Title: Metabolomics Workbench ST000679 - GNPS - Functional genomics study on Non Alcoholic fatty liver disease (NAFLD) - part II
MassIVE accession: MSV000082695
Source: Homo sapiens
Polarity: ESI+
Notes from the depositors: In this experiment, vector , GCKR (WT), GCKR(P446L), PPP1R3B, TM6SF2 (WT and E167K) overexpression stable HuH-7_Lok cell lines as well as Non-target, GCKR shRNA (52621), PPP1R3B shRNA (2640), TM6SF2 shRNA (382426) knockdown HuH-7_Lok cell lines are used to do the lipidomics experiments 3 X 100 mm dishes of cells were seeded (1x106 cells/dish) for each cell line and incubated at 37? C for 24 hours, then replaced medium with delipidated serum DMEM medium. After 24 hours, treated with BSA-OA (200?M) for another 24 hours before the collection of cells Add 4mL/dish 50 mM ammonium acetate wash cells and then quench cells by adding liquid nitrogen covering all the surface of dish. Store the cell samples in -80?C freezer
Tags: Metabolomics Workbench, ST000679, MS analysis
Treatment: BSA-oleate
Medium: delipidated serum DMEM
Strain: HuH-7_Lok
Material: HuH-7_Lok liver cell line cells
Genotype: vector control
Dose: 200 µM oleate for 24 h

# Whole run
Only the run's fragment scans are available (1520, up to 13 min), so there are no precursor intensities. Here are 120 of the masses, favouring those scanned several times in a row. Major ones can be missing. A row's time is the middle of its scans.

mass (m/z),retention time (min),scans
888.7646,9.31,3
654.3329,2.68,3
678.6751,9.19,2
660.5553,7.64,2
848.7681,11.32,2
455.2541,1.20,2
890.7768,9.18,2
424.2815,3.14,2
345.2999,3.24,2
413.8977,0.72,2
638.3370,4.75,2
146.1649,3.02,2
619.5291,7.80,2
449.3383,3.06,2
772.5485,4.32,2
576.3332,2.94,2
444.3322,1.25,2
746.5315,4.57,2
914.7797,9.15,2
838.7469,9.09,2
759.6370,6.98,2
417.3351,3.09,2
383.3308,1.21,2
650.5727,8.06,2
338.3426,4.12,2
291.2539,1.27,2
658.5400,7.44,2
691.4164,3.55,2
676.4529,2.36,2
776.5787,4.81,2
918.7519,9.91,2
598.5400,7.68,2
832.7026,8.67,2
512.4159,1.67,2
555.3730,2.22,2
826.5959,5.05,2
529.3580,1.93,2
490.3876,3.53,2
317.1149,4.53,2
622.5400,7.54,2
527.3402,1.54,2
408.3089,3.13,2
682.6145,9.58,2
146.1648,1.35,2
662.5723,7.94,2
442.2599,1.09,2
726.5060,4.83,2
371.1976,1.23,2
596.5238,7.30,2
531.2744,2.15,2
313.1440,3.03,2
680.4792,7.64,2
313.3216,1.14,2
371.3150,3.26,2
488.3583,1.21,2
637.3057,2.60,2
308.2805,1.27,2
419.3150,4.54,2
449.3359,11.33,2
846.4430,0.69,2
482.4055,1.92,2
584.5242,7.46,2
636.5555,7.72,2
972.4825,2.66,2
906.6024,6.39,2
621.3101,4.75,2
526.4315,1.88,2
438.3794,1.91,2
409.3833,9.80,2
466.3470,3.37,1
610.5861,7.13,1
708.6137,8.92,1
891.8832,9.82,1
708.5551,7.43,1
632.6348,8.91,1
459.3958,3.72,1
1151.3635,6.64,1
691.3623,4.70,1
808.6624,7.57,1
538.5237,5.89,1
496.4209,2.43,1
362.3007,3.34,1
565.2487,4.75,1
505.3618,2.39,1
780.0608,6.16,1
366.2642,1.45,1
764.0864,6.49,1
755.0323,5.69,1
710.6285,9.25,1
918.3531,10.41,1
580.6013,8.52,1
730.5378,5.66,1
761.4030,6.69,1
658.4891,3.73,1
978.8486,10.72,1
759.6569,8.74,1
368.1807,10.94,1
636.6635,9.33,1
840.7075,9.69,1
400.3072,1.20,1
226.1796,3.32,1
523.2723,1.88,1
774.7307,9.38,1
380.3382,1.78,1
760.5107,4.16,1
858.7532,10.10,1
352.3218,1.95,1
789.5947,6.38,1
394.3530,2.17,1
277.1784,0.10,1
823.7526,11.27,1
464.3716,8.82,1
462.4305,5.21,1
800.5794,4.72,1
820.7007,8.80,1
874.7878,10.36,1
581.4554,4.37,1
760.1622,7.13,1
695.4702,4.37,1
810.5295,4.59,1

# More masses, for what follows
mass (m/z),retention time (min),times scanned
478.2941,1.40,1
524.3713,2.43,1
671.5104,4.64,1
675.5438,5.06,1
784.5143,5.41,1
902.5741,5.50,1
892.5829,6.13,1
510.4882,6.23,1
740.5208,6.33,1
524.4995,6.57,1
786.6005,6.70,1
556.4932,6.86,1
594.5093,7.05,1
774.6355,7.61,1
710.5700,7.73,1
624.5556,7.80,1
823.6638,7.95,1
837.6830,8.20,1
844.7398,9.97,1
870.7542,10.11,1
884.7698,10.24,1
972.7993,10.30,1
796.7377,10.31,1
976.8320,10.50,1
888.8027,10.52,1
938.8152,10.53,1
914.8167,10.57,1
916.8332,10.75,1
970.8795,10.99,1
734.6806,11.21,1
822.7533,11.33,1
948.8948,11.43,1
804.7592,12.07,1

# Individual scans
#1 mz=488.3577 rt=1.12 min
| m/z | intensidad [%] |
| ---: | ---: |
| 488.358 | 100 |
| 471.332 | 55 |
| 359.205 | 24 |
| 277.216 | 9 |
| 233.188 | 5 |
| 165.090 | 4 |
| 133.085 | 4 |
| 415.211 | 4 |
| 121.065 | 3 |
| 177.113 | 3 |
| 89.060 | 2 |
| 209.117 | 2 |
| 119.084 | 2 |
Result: Likely CC(C)(C)CC(C)(C)c1ccc(OCCOCCOCCOCCOCCOCCO)cc1 (C26H46O7, [M+NH4]+). Class: Benzene and substituted derivatives.
Peak assignments:
  488.358: C26H50NO7+ (precursor)
  471.332: C26H47O7+ (loss of NH3)
  359.205: C18H31O7+ (piece *c1ccc(OCCOCCOCCOCCOCCOCCO)cc1)
  233.188: C16H25O+ (piece *CCOc1ccc(C(C)(C)CC(C)(C)C)cc1)
  165.090: C10H13O2+
  121.065: C8H9O+
Structure candidates for C26H46O7 [M+NH4]+, most likely first:
  CC(C)(C)CC(C)(C)c1ccc(OCCOCCOCCOCCOCCOCCO)cc1: 78%
  not listed: 22%

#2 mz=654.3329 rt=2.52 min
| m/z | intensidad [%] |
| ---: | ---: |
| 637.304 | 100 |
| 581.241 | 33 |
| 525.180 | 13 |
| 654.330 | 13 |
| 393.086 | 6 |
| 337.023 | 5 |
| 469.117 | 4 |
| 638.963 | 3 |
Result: [M+NH4]+ of C33H50O8P2; best candidate, uncertain: CC(C)(C)c1ccc(OP2(=O)OCC3(CO2)COP(=O)(Oc2ccc(C(C)(C)C)cc2C(C)(C)C)OC3)c(C(C)(C)C)c1.
Peak assignments:
  654.330: C33H54NO8P2+ (precursor)
  637.304: C33H51O8P2+ (loss of NH3)
  581.241: C29H43O8P2+ (loss of C4H11N)
  525.180: C25H35O8P2+
  393.086: C15H23O8P2+
  337.023: C11H15O8P2+
Structure candidates for C33H50O8P2 [M+NH4]+, most likely first:
  CC(C)(C)c1ccc(OP2(=O)OCC3(CO2)COP(=O)(Oc2ccc(C(C)(C)C)cc2C(C)(C)C)OC3)c(C(C)(C)C)c1: 63%
  not listed: 37%

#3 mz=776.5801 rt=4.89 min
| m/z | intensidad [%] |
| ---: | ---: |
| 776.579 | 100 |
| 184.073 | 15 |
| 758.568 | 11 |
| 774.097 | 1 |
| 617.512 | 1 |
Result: Probably PC 34:1;O, C42H82NO9P, as [M+H]+. Another ion of the same compound would help confirm this.
Peak assignments:
  776.579: C42H83NO9P+ (precursor)
  758.568: C42H81NO8P+ (loss of H2O)
  617.512: C39H69O5+
  184.073: C5H15NO4P+

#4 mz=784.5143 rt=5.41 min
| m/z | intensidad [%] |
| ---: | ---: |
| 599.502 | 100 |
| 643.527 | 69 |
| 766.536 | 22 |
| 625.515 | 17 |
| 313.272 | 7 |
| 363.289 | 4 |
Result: Fragments are those of a phosphatidylserine. Mass fits PS 36:4, C42H74NO10P, as [M+H]+.
Peak assignments:
  643.527: C41H71O5+
  625.515: C41H69O4+
  599.502: C39H67O4+
  313.272: C19H37O3+

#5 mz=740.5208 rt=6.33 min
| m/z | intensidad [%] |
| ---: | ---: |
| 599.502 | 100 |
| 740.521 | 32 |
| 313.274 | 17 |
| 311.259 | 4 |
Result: [M+H]+ of PE 36:4, C41H74NO8P (rule-based lipid annotation). Only the total of carbons and double bonds is known.
Peak assignments:
  740.521: C41H75NO8P+ (precursor)
  599.502: C39H67O4+
  313.274: C19H37O3+
  311.259: C19H35O3+

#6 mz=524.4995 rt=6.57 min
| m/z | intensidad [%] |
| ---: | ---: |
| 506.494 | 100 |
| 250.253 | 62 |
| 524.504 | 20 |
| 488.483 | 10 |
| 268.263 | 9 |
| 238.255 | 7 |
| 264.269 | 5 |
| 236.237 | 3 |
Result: Tentatively the lipid Cer 33:1;O2 (C33H65NO3, [M+H]+).
Peak assignments:
  524.504: C33H66NO3+ (precursor)
  506.494: C33H64NO2+ (loss of H2O)
  488.483: C33H62NO+ (loss of 2 H2O)
  268.263: C17H34NO+
  264.269: C18H34N+
  250.253: C17H32N+

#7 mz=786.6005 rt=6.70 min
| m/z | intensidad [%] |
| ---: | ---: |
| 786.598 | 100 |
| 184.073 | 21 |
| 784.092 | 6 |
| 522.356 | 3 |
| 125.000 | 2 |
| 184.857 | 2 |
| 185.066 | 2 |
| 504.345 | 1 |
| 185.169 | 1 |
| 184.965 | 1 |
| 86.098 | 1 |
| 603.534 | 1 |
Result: PC 36:2, C44H84NO8P, [M+H]+; phosphatidylcholine by its class-specific fragments. Sum composition; the individual chains are not resolved.
Peak assignments:
  786.598: C44H85NO8P+ (precursor)
  522.356: C26H53NO7P+
  504.345: C26H51NO6P+
  184.073: C5H15NO4P+
  125.000: C2H6O4P+

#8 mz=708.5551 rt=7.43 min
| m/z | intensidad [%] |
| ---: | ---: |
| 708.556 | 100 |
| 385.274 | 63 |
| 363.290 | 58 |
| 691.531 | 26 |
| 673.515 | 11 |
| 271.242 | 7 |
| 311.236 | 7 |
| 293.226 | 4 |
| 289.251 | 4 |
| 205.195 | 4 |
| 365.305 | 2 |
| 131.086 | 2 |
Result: Fragments are those of a diacylglycerol. Mass fits DG 20:3_22:6, C45H70O5, as [M+NH4]+.
Peak assignments:
  708.556: C45H74NO5+ (precursor)
  691.531: C45H71O5+ (loss of NH3)
  673.515: C45H69O4+ (loss of H2O + NH3)
  385.274: C25H37O3+
  363.290: C23H39O3+
  311.236: C22H31O+
  293.226: C22H29+
  289.251: C20H33O+
  271.242: C20H31+
  205.195: C15H25+

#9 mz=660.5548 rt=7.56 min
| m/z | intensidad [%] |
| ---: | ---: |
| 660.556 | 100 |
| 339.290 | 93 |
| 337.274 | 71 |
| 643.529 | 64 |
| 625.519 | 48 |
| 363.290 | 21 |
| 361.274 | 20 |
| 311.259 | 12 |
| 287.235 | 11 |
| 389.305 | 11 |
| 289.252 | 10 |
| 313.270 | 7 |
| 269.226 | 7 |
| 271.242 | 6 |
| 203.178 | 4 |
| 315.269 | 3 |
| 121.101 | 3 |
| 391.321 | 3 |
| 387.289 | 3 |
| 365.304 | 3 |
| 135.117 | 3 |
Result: Fragments are those of a diacylglycerol. Mass fits DG 38:5, C41H70O5, as [M+NH4]+.
Peak assignments:
  660.556: C41H74NO5+ (precursor)
  643.529: C41H71O5+ (loss of NH3)
  625.519: C41H69O4+ (loss of H2O + NH3)
  389.305: C25H41O3+
  363.290: C23H39O3+
  361.274: C23H37O3+
  339.290: C21H39O3+
  337.274: C21H37O3+
  311.259: C19H35O3+
  289.252: C20H33O+
  287.235: C20H31O+
  271.242: C20H31+
  269.226: C20H29+
  203.178: C15H23+

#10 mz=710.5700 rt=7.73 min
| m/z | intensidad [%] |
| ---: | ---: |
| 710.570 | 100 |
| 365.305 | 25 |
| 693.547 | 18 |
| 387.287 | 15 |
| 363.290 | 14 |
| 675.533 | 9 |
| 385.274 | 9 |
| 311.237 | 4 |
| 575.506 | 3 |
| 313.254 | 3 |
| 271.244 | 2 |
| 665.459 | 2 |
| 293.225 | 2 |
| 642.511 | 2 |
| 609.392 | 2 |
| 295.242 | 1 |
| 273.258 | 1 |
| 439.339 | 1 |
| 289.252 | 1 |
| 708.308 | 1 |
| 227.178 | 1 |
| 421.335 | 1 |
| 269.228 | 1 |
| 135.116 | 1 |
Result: [M+NH4]+ of DG 42:8, C45H72O5 (rule-based lipid annotation). Sum composition; the individual chains are not resolved.
Peak assignments:
  710.570: C45H76NO5+ (precursor)
  693.547: C45H73O5+ (loss of NH3)
  675.533: C45H71O4+ (loss of H2O + NH3)
  642.511: C40H68NO5+ (loss of C5H8)
  387.287: C25H39O3+
  385.274: C25H37O3+
  365.305: C23H41O3+
  363.290: C23H39O3+
  313.254: C22H33O+
  311.237: C22H31O+
  295.242: C22H31+
  293.225: C22H29+
  289.252: C20H33O+
  273.258: C20H33+

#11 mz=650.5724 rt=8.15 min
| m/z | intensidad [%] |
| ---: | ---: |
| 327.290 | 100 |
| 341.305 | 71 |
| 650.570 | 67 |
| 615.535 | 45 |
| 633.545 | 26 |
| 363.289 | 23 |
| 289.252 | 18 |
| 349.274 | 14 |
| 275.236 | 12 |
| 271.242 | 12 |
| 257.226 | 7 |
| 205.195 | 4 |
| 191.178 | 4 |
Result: [M+NH4]+ of DG 37:3, C40H72O5 (rule-based lipid annotation).
Peak assignments:
  650.570: C40H76NO5+ (precursor)
  633.545: C40H73O5+ (loss of NH3)
  615.535: C40H71O4+ (loss of H2O + NH3)
  363.289: C23H39O3+
  349.274: C22H37O3+
  341.305: C21H41O3+
  327.290: C20H39O3+
  289.252: C20H33O+
  275.236: C19H31O+
  271.242: C20H31+
  257.226: C19H29+
  205.195: C15H25+

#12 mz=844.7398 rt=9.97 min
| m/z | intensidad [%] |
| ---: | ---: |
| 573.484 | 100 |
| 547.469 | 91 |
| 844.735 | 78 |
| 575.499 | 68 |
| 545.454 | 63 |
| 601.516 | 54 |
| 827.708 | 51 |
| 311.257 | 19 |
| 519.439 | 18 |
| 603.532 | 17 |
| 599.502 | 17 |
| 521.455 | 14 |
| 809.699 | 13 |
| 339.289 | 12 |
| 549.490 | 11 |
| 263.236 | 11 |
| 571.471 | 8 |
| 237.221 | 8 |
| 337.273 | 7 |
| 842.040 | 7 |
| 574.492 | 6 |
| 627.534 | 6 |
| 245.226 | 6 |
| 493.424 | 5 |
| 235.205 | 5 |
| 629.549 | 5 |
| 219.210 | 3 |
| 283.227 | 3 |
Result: [M+NH4]+ of TG 50:4, C53H94O6 (rule-based lipid annotation).
Peak assignments:
  844.735: C53H98NO6+ (precursor)
  827.708: C53H95O6+ (loss of NH3)
  809.699: C53H93O5+ (loss of H2O + NH3)
  629.549: C41H73O4+
  627.534: C41H71O4+
  603.532: C39H71O4+
  601.516: C39H69O4+
  599.502: C39H67O4+
  573.484: C37H65O4+
  571.471: C37H63O4+
  549.490: C35H65O4+
  547.469: C35H63O4+
  545.454: C35H61O4+
  521.455: C33H61O4+
  519.439: C33H59O4+
  493.424: C31H57O4+
  339.289: C21H39O3+
  337.273: C21H37O3+
  311.257: C19H35O3+
  263.236: C18H31O+
  245.226: C18H29+
  237.221: C16H29O+
  235.205: C16H27O+

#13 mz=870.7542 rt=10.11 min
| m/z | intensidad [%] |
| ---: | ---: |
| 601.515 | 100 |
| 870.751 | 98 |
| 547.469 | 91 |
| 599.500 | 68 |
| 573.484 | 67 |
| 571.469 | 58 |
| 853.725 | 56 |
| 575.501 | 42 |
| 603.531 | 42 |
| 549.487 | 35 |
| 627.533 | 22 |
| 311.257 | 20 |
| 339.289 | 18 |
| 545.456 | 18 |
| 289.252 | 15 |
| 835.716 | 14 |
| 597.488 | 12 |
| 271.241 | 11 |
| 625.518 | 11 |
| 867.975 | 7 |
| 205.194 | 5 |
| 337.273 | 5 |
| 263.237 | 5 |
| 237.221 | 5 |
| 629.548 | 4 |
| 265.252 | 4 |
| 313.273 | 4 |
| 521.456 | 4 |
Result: Lipid: TG 52:5 (C55H96O6, [M+NH4]+).
Peak assignments:
  870.751: C55H100NO6+ (precursor)
  853.725: C55H97O6+ (loss of NH3)
  835.716: C55H95O5+ (loss of H2O + NH3)
  629.548: C41H73O4+
  627.533: C41H71O4+
  625.518: C41H69O4+
  603.531: C39H71O4+
  601.515: C39H69O4+
  599.500: C39H67O4+
  597.488: C39H65O4+
  575.501: C37H67O4+
  573.484: C37H65O4+
  571.469: C37H63O4+
  549.487: C35H65O4+
  547.469: C35H63O4+
  545.456: C35H61O4+
  339.289: C21H39O3+
  337.273: C21H37O3+
  311.257: C19H35O3+
  289.252: C20H33O+
  271.241: C20H31+
  263.237: C18H31O+
  237.221: C16H29O+
  205.194: C15H25+

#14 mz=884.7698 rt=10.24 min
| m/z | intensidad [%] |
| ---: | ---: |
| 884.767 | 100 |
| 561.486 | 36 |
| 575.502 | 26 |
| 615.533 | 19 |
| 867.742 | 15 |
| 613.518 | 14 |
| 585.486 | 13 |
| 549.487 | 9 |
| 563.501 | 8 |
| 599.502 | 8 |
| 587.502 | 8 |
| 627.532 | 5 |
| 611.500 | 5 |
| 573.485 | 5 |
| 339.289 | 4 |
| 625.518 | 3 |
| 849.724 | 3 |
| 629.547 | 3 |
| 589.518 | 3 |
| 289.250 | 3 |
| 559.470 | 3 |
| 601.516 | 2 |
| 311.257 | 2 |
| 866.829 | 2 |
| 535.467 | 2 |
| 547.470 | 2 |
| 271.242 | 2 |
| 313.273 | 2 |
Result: Lipid: TG 53:5 (C56H98O6, [M+NH4]+). Sum composition; the individual chains are not resolved.
Peak assignments:
  884.767: C56H102NO6+ (precursor)
  867.742: C56H99O6+ (loss of NH3)
  629.547: C41H73O4+
  627.532: C41H71O4+
  625.518: C41H69O4+
  615.533: C40H71O4+
  613.518: C40H69O4+
  611.500: C40H67O4+
  601.516: C39H69O4+
  599.502: C39H67O4+
  589.518: C38H69O4+
  587.502: C38H67O4+
  585.486: C38H65O4+
  575.502: C37H67O4+
  573.485: C37H65O4+
  563.501: C36H67O4+
  561.486: C36H65O4+
  559.470: C36H63O4+
  549.487: C35H65O4+
  547.470: C35H63O4+
  339.289: C21H39O3+
  313.273: C19H37O3+
  311.257: C19H35O3+
  271.242: C20H31+

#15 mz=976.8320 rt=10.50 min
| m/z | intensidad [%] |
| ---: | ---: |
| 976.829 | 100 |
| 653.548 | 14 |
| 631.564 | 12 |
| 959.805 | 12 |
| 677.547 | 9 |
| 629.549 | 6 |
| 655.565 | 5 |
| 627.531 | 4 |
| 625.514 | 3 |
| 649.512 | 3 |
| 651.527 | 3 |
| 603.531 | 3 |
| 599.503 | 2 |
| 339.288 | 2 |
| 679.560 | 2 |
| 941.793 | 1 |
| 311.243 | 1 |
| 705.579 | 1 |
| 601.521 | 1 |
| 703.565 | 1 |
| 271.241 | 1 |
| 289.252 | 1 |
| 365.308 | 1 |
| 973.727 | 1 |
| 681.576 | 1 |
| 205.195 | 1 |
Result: Level 3: TG 60:8 | C63H106O6 | [M+NH4]+. Sum composition; the individual chains are not resolved.
Peak assignments:
  976.829: C63H110NO6+ (precursor)
  959.805: C63H107O6+ (loss of NH3)
  941.793: C63H105O5+ (loss of H2O + NH3)
  705.579: C47H77O4+
  703.565: C47H75O4+
  677.547: C45H73O4+
  655.565: C43H75O4+
  653.548: C43H73O4+
  631.564: C41H75O4+
  629.549: C41H73O4+
  627.531: C41H71O4+
  599.503: C39H67O4+
  339.288: C21H39O3+
  289.252: C20H33O+
  271.241: C20H31+
  205.195: C15H25+

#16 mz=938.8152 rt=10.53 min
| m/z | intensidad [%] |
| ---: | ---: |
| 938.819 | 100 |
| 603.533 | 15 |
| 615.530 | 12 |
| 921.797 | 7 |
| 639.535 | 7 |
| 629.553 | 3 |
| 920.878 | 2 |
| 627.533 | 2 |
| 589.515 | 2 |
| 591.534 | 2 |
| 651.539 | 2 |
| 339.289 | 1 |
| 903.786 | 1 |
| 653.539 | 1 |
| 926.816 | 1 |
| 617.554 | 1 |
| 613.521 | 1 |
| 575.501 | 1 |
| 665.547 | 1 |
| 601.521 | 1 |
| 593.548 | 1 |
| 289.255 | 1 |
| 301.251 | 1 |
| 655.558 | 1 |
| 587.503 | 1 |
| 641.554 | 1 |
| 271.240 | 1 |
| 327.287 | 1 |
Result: [M+NH4]+ of TG 57:6, C60H104O6 (rule-based lipid annotation).
Peak assignments:
  938.819: C60H108NO6+ (precursor)
  665.547: C44H73O4+
  641.554: C42H73O4+
  639.535: C42H71O4+
  629.553: C41H73O4+
  627.533: C41H71O4+
  613.521: C40H69O4+
  603.533: C39H71O4+
  601.521: C39H69O4+
  593.548: C38H73O4+
  591.534: C38H71O4+
  587.503: C38H67O4+
  575.501: C37H67O4+
  339.289: C21H39O3+
  301.251: C21H33O+

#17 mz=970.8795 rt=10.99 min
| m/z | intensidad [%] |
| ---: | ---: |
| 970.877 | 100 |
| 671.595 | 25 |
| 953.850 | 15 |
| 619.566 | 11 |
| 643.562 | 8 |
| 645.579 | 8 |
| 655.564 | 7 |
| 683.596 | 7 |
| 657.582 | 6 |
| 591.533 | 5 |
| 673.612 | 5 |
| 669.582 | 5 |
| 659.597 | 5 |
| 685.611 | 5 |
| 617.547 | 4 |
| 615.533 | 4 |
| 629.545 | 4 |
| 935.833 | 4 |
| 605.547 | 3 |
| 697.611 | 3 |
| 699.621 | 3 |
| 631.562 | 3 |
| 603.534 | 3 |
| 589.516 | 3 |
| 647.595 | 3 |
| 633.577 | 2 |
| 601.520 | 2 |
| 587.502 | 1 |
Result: Level 3: TG 59:4 | C62H112O6 | [M+NH4]+. Sum composition; the individual chains are not resolved.
Peak assignments:
  970.877: C62H116NO6+ (precursor)
  953.850: C62H113O6+ (loss of NH3)
  697.611: C46H81O4+
  685.611: C45H81O4+
  683.596: C45H79O4+
  673.612: C44H81O4+
  671.595: C44H79O4+
  669.582: C44H77O4+
  659.597: C43H79O4+
  657.582: C43H77O4+
  655.564: C43H75O4+
  647.595: C42H79O4+
  645.579: C42H77O4+
  643.562: C42H75O4+
  631.562: C41H75O4+
  619.566: C40H75O4+
  617.547: C40H73O4+
  615.533: C40H71O4+
  605.547: C39H73O4+
  603.534: C39H71O4+
  601.520: C39H69O4+
  591.533: C38H71O4+
  589.516: C38H69O4+
  587.502: C38H67O4+

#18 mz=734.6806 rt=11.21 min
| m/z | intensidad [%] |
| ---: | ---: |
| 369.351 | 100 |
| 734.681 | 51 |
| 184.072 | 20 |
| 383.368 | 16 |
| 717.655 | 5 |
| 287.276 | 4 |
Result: Fragments are those of a cholesteryl ester. Mass fits CE 23:3, C50H84O2, as [M+NH4]+.
Peak assignments:
  734.681: C50H88NO2+ (precursor)
  717.655: C50H85O2+ (loss of NH3)
  383.368: C28H47+
  369.351: C27H45+

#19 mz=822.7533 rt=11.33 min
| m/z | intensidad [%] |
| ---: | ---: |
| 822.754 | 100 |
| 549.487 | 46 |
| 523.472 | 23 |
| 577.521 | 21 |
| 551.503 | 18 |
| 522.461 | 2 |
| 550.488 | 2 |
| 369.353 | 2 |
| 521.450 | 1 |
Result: [M+NH4]+ of TG 48:1, C51H96O6 (rule-based lipid annotation).
Peak assignments:
  822.754: C51H100NO6+ (precursor)
  577.521: C37H69O4+
  551.503: C35H67O4+
  549.487: C35H65O4+
  523.472: C33H63O4+

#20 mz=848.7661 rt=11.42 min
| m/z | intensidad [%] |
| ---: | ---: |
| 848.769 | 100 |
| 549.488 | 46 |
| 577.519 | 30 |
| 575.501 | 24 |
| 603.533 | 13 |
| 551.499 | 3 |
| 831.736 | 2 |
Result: Level 3: TG 50:2 | C53H98O6 | [M+NH4]+. Sum composition; the individual chains are not resolved.
Peak assignments:
  848.769: C53H102NO6+ (precursor)
  603.533: C39H71O4+
  577.519: C37H69O4+
  575.501: C37H67O4+
  549.488: C35H65O4+

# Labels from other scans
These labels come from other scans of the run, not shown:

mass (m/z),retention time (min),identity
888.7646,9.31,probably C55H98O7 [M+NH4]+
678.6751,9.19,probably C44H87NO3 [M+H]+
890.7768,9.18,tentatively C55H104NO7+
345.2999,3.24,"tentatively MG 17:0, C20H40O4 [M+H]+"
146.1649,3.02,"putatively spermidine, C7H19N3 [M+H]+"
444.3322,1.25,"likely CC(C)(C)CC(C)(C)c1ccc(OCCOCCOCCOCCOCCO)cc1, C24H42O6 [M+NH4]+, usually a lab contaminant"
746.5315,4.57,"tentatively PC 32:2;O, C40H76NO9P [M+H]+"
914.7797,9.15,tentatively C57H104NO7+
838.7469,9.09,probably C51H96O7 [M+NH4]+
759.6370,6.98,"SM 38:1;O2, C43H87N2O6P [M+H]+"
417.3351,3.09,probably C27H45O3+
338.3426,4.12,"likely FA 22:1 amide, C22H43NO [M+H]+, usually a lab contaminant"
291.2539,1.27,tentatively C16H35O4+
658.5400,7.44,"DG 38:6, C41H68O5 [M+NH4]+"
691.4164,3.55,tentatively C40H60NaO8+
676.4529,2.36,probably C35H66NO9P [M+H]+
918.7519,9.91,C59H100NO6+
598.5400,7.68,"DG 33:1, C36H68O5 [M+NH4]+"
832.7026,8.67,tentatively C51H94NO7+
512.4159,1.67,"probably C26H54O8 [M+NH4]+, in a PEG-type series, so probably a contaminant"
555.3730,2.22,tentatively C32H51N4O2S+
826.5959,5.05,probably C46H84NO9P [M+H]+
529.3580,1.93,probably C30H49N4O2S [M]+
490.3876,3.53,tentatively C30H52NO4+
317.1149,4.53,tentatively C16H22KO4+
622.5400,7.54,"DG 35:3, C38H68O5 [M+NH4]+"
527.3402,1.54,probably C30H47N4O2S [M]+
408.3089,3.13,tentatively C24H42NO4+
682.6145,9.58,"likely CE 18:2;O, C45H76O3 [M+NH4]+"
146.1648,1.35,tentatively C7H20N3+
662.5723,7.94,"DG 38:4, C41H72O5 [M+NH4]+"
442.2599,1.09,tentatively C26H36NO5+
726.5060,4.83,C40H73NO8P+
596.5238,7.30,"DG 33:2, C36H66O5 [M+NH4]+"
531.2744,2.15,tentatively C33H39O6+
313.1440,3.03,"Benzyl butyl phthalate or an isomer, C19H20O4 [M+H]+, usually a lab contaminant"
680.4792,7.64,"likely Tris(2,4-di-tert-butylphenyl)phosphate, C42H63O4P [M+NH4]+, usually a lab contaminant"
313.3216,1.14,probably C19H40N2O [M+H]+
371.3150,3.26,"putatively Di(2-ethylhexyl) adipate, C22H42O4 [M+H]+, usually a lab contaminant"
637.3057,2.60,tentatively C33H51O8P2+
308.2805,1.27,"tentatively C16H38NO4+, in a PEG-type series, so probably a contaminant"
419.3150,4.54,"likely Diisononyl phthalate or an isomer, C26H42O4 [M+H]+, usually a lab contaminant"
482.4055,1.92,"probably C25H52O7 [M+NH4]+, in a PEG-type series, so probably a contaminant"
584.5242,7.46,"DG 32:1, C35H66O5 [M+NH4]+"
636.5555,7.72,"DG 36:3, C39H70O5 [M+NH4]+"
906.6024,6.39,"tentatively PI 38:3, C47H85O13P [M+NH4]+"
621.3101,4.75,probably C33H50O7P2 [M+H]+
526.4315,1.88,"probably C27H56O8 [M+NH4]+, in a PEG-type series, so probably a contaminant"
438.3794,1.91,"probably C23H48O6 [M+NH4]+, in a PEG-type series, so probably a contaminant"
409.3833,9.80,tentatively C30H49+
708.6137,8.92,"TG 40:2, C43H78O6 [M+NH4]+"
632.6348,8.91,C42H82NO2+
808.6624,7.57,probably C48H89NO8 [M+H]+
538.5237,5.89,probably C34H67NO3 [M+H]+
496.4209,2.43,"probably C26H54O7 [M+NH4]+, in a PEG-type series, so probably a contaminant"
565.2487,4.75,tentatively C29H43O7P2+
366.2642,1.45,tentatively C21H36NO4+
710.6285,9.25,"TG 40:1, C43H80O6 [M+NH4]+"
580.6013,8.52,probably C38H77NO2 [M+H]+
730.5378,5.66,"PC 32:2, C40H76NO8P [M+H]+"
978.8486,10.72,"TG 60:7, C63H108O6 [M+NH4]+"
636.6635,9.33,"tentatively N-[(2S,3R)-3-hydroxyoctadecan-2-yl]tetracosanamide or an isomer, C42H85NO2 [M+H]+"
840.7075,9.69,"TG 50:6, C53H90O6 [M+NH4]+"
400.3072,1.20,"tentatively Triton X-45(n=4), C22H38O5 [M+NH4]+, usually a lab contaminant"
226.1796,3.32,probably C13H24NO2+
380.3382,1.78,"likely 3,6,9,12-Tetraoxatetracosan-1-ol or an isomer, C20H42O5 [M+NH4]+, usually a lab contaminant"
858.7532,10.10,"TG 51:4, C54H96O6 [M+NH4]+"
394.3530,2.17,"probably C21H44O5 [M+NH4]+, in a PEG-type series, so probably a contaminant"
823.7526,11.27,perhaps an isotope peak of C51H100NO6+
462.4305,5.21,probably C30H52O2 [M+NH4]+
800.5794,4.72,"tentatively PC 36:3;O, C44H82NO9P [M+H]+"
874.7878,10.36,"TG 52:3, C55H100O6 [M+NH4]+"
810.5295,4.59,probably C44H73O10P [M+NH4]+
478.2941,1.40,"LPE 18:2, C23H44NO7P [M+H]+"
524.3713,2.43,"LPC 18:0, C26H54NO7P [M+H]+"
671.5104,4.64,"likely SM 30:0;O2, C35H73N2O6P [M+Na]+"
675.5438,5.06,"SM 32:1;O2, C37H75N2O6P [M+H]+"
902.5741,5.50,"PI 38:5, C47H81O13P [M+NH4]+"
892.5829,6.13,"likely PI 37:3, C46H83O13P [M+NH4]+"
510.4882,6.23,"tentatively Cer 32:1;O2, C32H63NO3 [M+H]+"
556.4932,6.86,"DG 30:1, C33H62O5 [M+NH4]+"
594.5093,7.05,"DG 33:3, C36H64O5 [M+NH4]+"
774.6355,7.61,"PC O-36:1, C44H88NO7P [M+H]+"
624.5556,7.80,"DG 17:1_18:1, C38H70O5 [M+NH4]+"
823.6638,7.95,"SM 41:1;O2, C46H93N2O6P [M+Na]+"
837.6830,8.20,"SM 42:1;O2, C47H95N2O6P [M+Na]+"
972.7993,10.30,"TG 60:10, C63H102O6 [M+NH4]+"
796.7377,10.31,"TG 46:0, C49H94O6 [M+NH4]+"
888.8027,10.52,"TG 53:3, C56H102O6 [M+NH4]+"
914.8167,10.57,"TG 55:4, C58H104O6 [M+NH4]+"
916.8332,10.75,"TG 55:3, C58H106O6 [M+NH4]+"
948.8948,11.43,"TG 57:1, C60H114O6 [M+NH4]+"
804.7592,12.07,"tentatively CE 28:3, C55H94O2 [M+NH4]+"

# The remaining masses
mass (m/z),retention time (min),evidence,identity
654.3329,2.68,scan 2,"tentatively CC(C)(C)c1ccc(OP2(=O)OCC3(CO2)COP(=O)(Oc2ccc(C(C)(C)C)cc2C(C)(C)C)OC3)c(C(C)(C)C)c1, C33H50O8P2 [M+NH4]+, usually a lab contaminant"
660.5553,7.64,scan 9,"DG 38:5, C41H70O5 [M+NH4]+"
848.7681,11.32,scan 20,"TG 50:2, C53H98O6 [M+NH4]+"
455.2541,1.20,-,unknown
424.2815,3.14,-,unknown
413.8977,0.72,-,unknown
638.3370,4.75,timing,probably [M+NH4]+ of the molecule that gives 621.3101 (C33H50O7P2)
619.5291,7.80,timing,probably [M+H]+ of the molecule that gives 636.5555 (DG 36:3)
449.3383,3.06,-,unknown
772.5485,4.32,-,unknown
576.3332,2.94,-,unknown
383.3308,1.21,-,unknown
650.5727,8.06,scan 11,"DG 37:3, C40H72O5 [M+NH4]+"
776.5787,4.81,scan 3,"likely PC 34:1;O, C42H82NO9P [M+H]+"
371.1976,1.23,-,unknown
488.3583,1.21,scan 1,"likely CC(C)(C)CC(C)(C)c1ccc(OCCOCCOCCOCCOCCOCCO)cc1, C26H46O7 [M+NH4]+, usually a lab contaminant"
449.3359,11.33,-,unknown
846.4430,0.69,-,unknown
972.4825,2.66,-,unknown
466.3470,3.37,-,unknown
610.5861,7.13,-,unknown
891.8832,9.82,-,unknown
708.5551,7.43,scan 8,"DG 20:3_22:6, C45H70O5 [M+NH4]+"
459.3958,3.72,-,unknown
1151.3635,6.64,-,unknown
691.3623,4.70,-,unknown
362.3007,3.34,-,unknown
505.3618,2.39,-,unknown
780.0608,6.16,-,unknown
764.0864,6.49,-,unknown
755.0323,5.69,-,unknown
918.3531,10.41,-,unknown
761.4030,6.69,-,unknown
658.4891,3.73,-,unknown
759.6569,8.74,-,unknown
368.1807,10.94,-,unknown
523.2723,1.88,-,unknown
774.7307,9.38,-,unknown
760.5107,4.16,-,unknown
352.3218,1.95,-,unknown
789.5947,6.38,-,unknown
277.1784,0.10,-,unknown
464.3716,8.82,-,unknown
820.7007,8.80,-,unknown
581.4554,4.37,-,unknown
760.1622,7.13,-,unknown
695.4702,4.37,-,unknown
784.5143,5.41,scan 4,"PS 36:4, C42H74NO10P [M+H]+"
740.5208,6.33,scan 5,"PE 36:4, C41H74NO8P [M+H]+"
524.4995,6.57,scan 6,"tentatively Cer 33:1;O2, C33H65NO3 [M+H]+"
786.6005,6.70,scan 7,"PC 36:2, C44H84NO8P [M+H]+"
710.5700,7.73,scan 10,"DG 42:8, C45H72O5 [M+NH4]+"
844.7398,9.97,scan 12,"TG 50:4, C53H94O6 [M+NH4]+"
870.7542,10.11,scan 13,"TG 52:5, C55H96O6 [M+NH4]+"
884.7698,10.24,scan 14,"TG 53:5, C56H98O6 [M+NH4]+"
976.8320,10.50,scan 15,"TG 60:8, C63H106O6 [M+NH4]+"
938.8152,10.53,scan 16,"TG 57:6, C60H104O6 [M+NH4]+"
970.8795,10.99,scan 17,"TG 59:4, C62H112O6 [M+NH4]+"
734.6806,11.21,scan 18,"CE 23:3, C50H84O2 [M+NH4]+"
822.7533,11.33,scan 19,"TG 48:1, C51H96O6 [M+NH4]+"

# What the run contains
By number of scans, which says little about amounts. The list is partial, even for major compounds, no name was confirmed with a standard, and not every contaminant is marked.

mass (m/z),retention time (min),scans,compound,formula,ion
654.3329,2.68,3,"tentatively CC(C)(C)c1ccc(OP2(=O)OCC3(CO2)COP(=O)(Oc2ccc(C(C)(C)C)cc2C(C)(C)C)OC3)c(C(C)(C)C)c1, usually a lab contaminant",C33H50O8P2,[M+NH4]+
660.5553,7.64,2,DG 38:5,C41H70O5,[M+NH4]+
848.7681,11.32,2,TG 50:2,C53H98O6,[M+NH4]+
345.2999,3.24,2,tentatively MG 17:0,C20H40O4,[M+H]+
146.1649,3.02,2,putatively spermidine,C7H19N3,[M+H]+
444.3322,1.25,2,"likely CC(C)(C)CC(C)(C)c1ccc(OCCOCCOCCOCCOCCO)cc1, usually a lab contaminant",C24H42O6,[M+NH4]+
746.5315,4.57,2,tentatively PC 32:2;O,C40H76NO9P,[M+H]+
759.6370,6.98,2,SM 38:1;O2,C43H87N2O6P,[M+H]+
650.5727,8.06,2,DG 37:3,C40H72O5,[M+NH4]+
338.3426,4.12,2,"likely FA 22:1 amide, usually a lab contaminant",C22H43NO,[M+H]+
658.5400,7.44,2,DG 38:6,C41H68O5,[M+NH4]+
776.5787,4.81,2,likely PC 34:1;O,C42H82NO9P,[M+H]+
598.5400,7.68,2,DG 33:1,C36H68O5,[M+NH4]+
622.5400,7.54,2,DG 35:3,C38H68O5,[M+NH4]+
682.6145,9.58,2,likely CE 18:2;O,C45H76O3,[M+NH4]+
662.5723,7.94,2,DG 38:4,C41H72O5,[M+NH4]+
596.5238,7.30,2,DG 33:2,C36H66O5,[M+NH4]+
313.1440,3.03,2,"Benzyl butyl phthalate or an isomer, usually a lab contaminant",C19H20O4,[M+H]+
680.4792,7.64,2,"likely Tris(2,4-di-tert-butylphenyl)phosphate, usually a lab contaminant",C42H63O4P,[M+NH4]+
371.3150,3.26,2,"putatively Di(2-ethylhexyl) adipate, usually a lab contaminant",C22H42O4,[M+H]+
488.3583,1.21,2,"likely CC(C)(C)CC(C)(C)c1ccc(OCCOCCOCCOCCOCCOCCO)cc1, usually a lab contaminant",C26H46O7,[M+NH4]+
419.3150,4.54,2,"likely Diisononyl phthalate or an isomer, usually a lab contaminant",C26H42O4,[M+H]+
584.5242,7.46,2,DG 32:1,C35H66O5,[M+NH4]+
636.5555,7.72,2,DG 36:3,C39H70O5,[M+NH4]+
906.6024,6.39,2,tentatively PI 38:3,C47H85O13P,[M+NH4]+
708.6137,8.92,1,TG 40:2,C43H78O6,[M+NH4]+
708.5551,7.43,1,DG 20:3_22:6,C45H70O5,[M+NH4]+
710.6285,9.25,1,TG 40:1,C43H80O6,[M+NH4]+
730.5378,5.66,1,PC 32:2,C40H76NO8P,[M+H]+
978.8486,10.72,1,TG 60:7,C63H108O6,[M+NH4]+
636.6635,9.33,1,"tentatively N-[(2S,3R)-3-hydroxyoctadecan-2-yl]tetracosanamide or an isomer",C42H85NO2,[M+H]+
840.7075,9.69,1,TG 50:6,C53H90O6,[M+NH4]+
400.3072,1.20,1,"tentatively Triton X-45(n=4), usually a lab contaminant",C22H38O5,[M+NH4]+
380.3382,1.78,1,"likely 3,6,9,12-Tetraoxatetracosan-1-ol or an isomer, usually a lab contaminant",C20H42O5,[M+NH4]+
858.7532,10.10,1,TG 51:4,C54H96O6,[M+NH4]+
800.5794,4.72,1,tentatively PC 36:3;O,C44H82NO9P,[M+H]+
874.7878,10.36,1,TG 52:3,C55H100O6,[M+NH4]+
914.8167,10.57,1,TG 55:4,C58H104O6,[M+NH4]+
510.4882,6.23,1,tentatively Cer 32:1;O2,C32H63NO3,[M+H]+
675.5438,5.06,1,SM 32:1;O2,C37H75N2O6P,[M+H]+
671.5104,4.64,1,likely SM 30:0;O2,C35H73N2O6P,[M+Na]+
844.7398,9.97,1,TG 50:4,C53H94O6,[M+NH4]+
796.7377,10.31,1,TG 46:0,C49H94O6,[M+NH4]+
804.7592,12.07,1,tentatively CE 28:3,C55H94O2,[M+NH4]+
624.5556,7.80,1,DG 17:1_18:1,C38H70O5,[M+NH4]+
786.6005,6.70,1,PC 36:2,C44H84NO8P,[M+H]+
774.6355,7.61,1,PC O-36:1,C44H88NO7P,[M+H]+
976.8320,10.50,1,TG 60:8,C63H106O6,[M+NH4]+
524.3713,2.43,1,LPC 18:0,C26H54NO7P,[M+H]+
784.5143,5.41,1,PS 36:4,C42H74NO10P,[M+H]+
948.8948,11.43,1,TG 57:1,C60H114O6,[M+NH4]+
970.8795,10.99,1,TG 59:4,C62H112O6,[M+NH4]+
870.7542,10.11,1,TG 52:5,C55H96O6,[M+NH4]+
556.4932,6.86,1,DG 30:1,C33H62O5,[M+NH4]+
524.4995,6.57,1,tentatively Cer 33:1;O2,C33H65NO3,[M+H]+
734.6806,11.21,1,CE 23:3,C50H84O2,[M+NH4]+
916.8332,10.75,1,TG 55:3,C58H106O6,[M+NH4]+
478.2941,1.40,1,LPE 18:2,C23H44NO7P,[M+H]+
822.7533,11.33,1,TG 48:1,C51H96O6,[M+NH4]+
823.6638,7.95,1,SM 41:1;O2,C46H93N2O6P,[M+Na]+
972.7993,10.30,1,TG 60:10,C63H102O6,[M+NH4]+
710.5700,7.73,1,DG 42:8,C45H72O5,[M+NH4]+
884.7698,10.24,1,TG 53:5,C56H98O6,[M+NH4]+
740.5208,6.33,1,PE 36:4,C41H74NO8P,[M+H]+
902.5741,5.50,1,PI 38:5,C47H81O13P,[M+NH4]+
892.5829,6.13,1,likely PI 37:3,C46H83O13P,[M+NH4]+
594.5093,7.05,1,DG 33:3,C36H64O5,[M+NH4]+
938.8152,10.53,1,TG 57:6,C60H104O6,[M+NH4]+
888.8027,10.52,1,TG 53:3,C56H102O6,[M+NH4]+
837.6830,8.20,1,SM 42:1;O2,C47H95N2O6P,[M+Na]+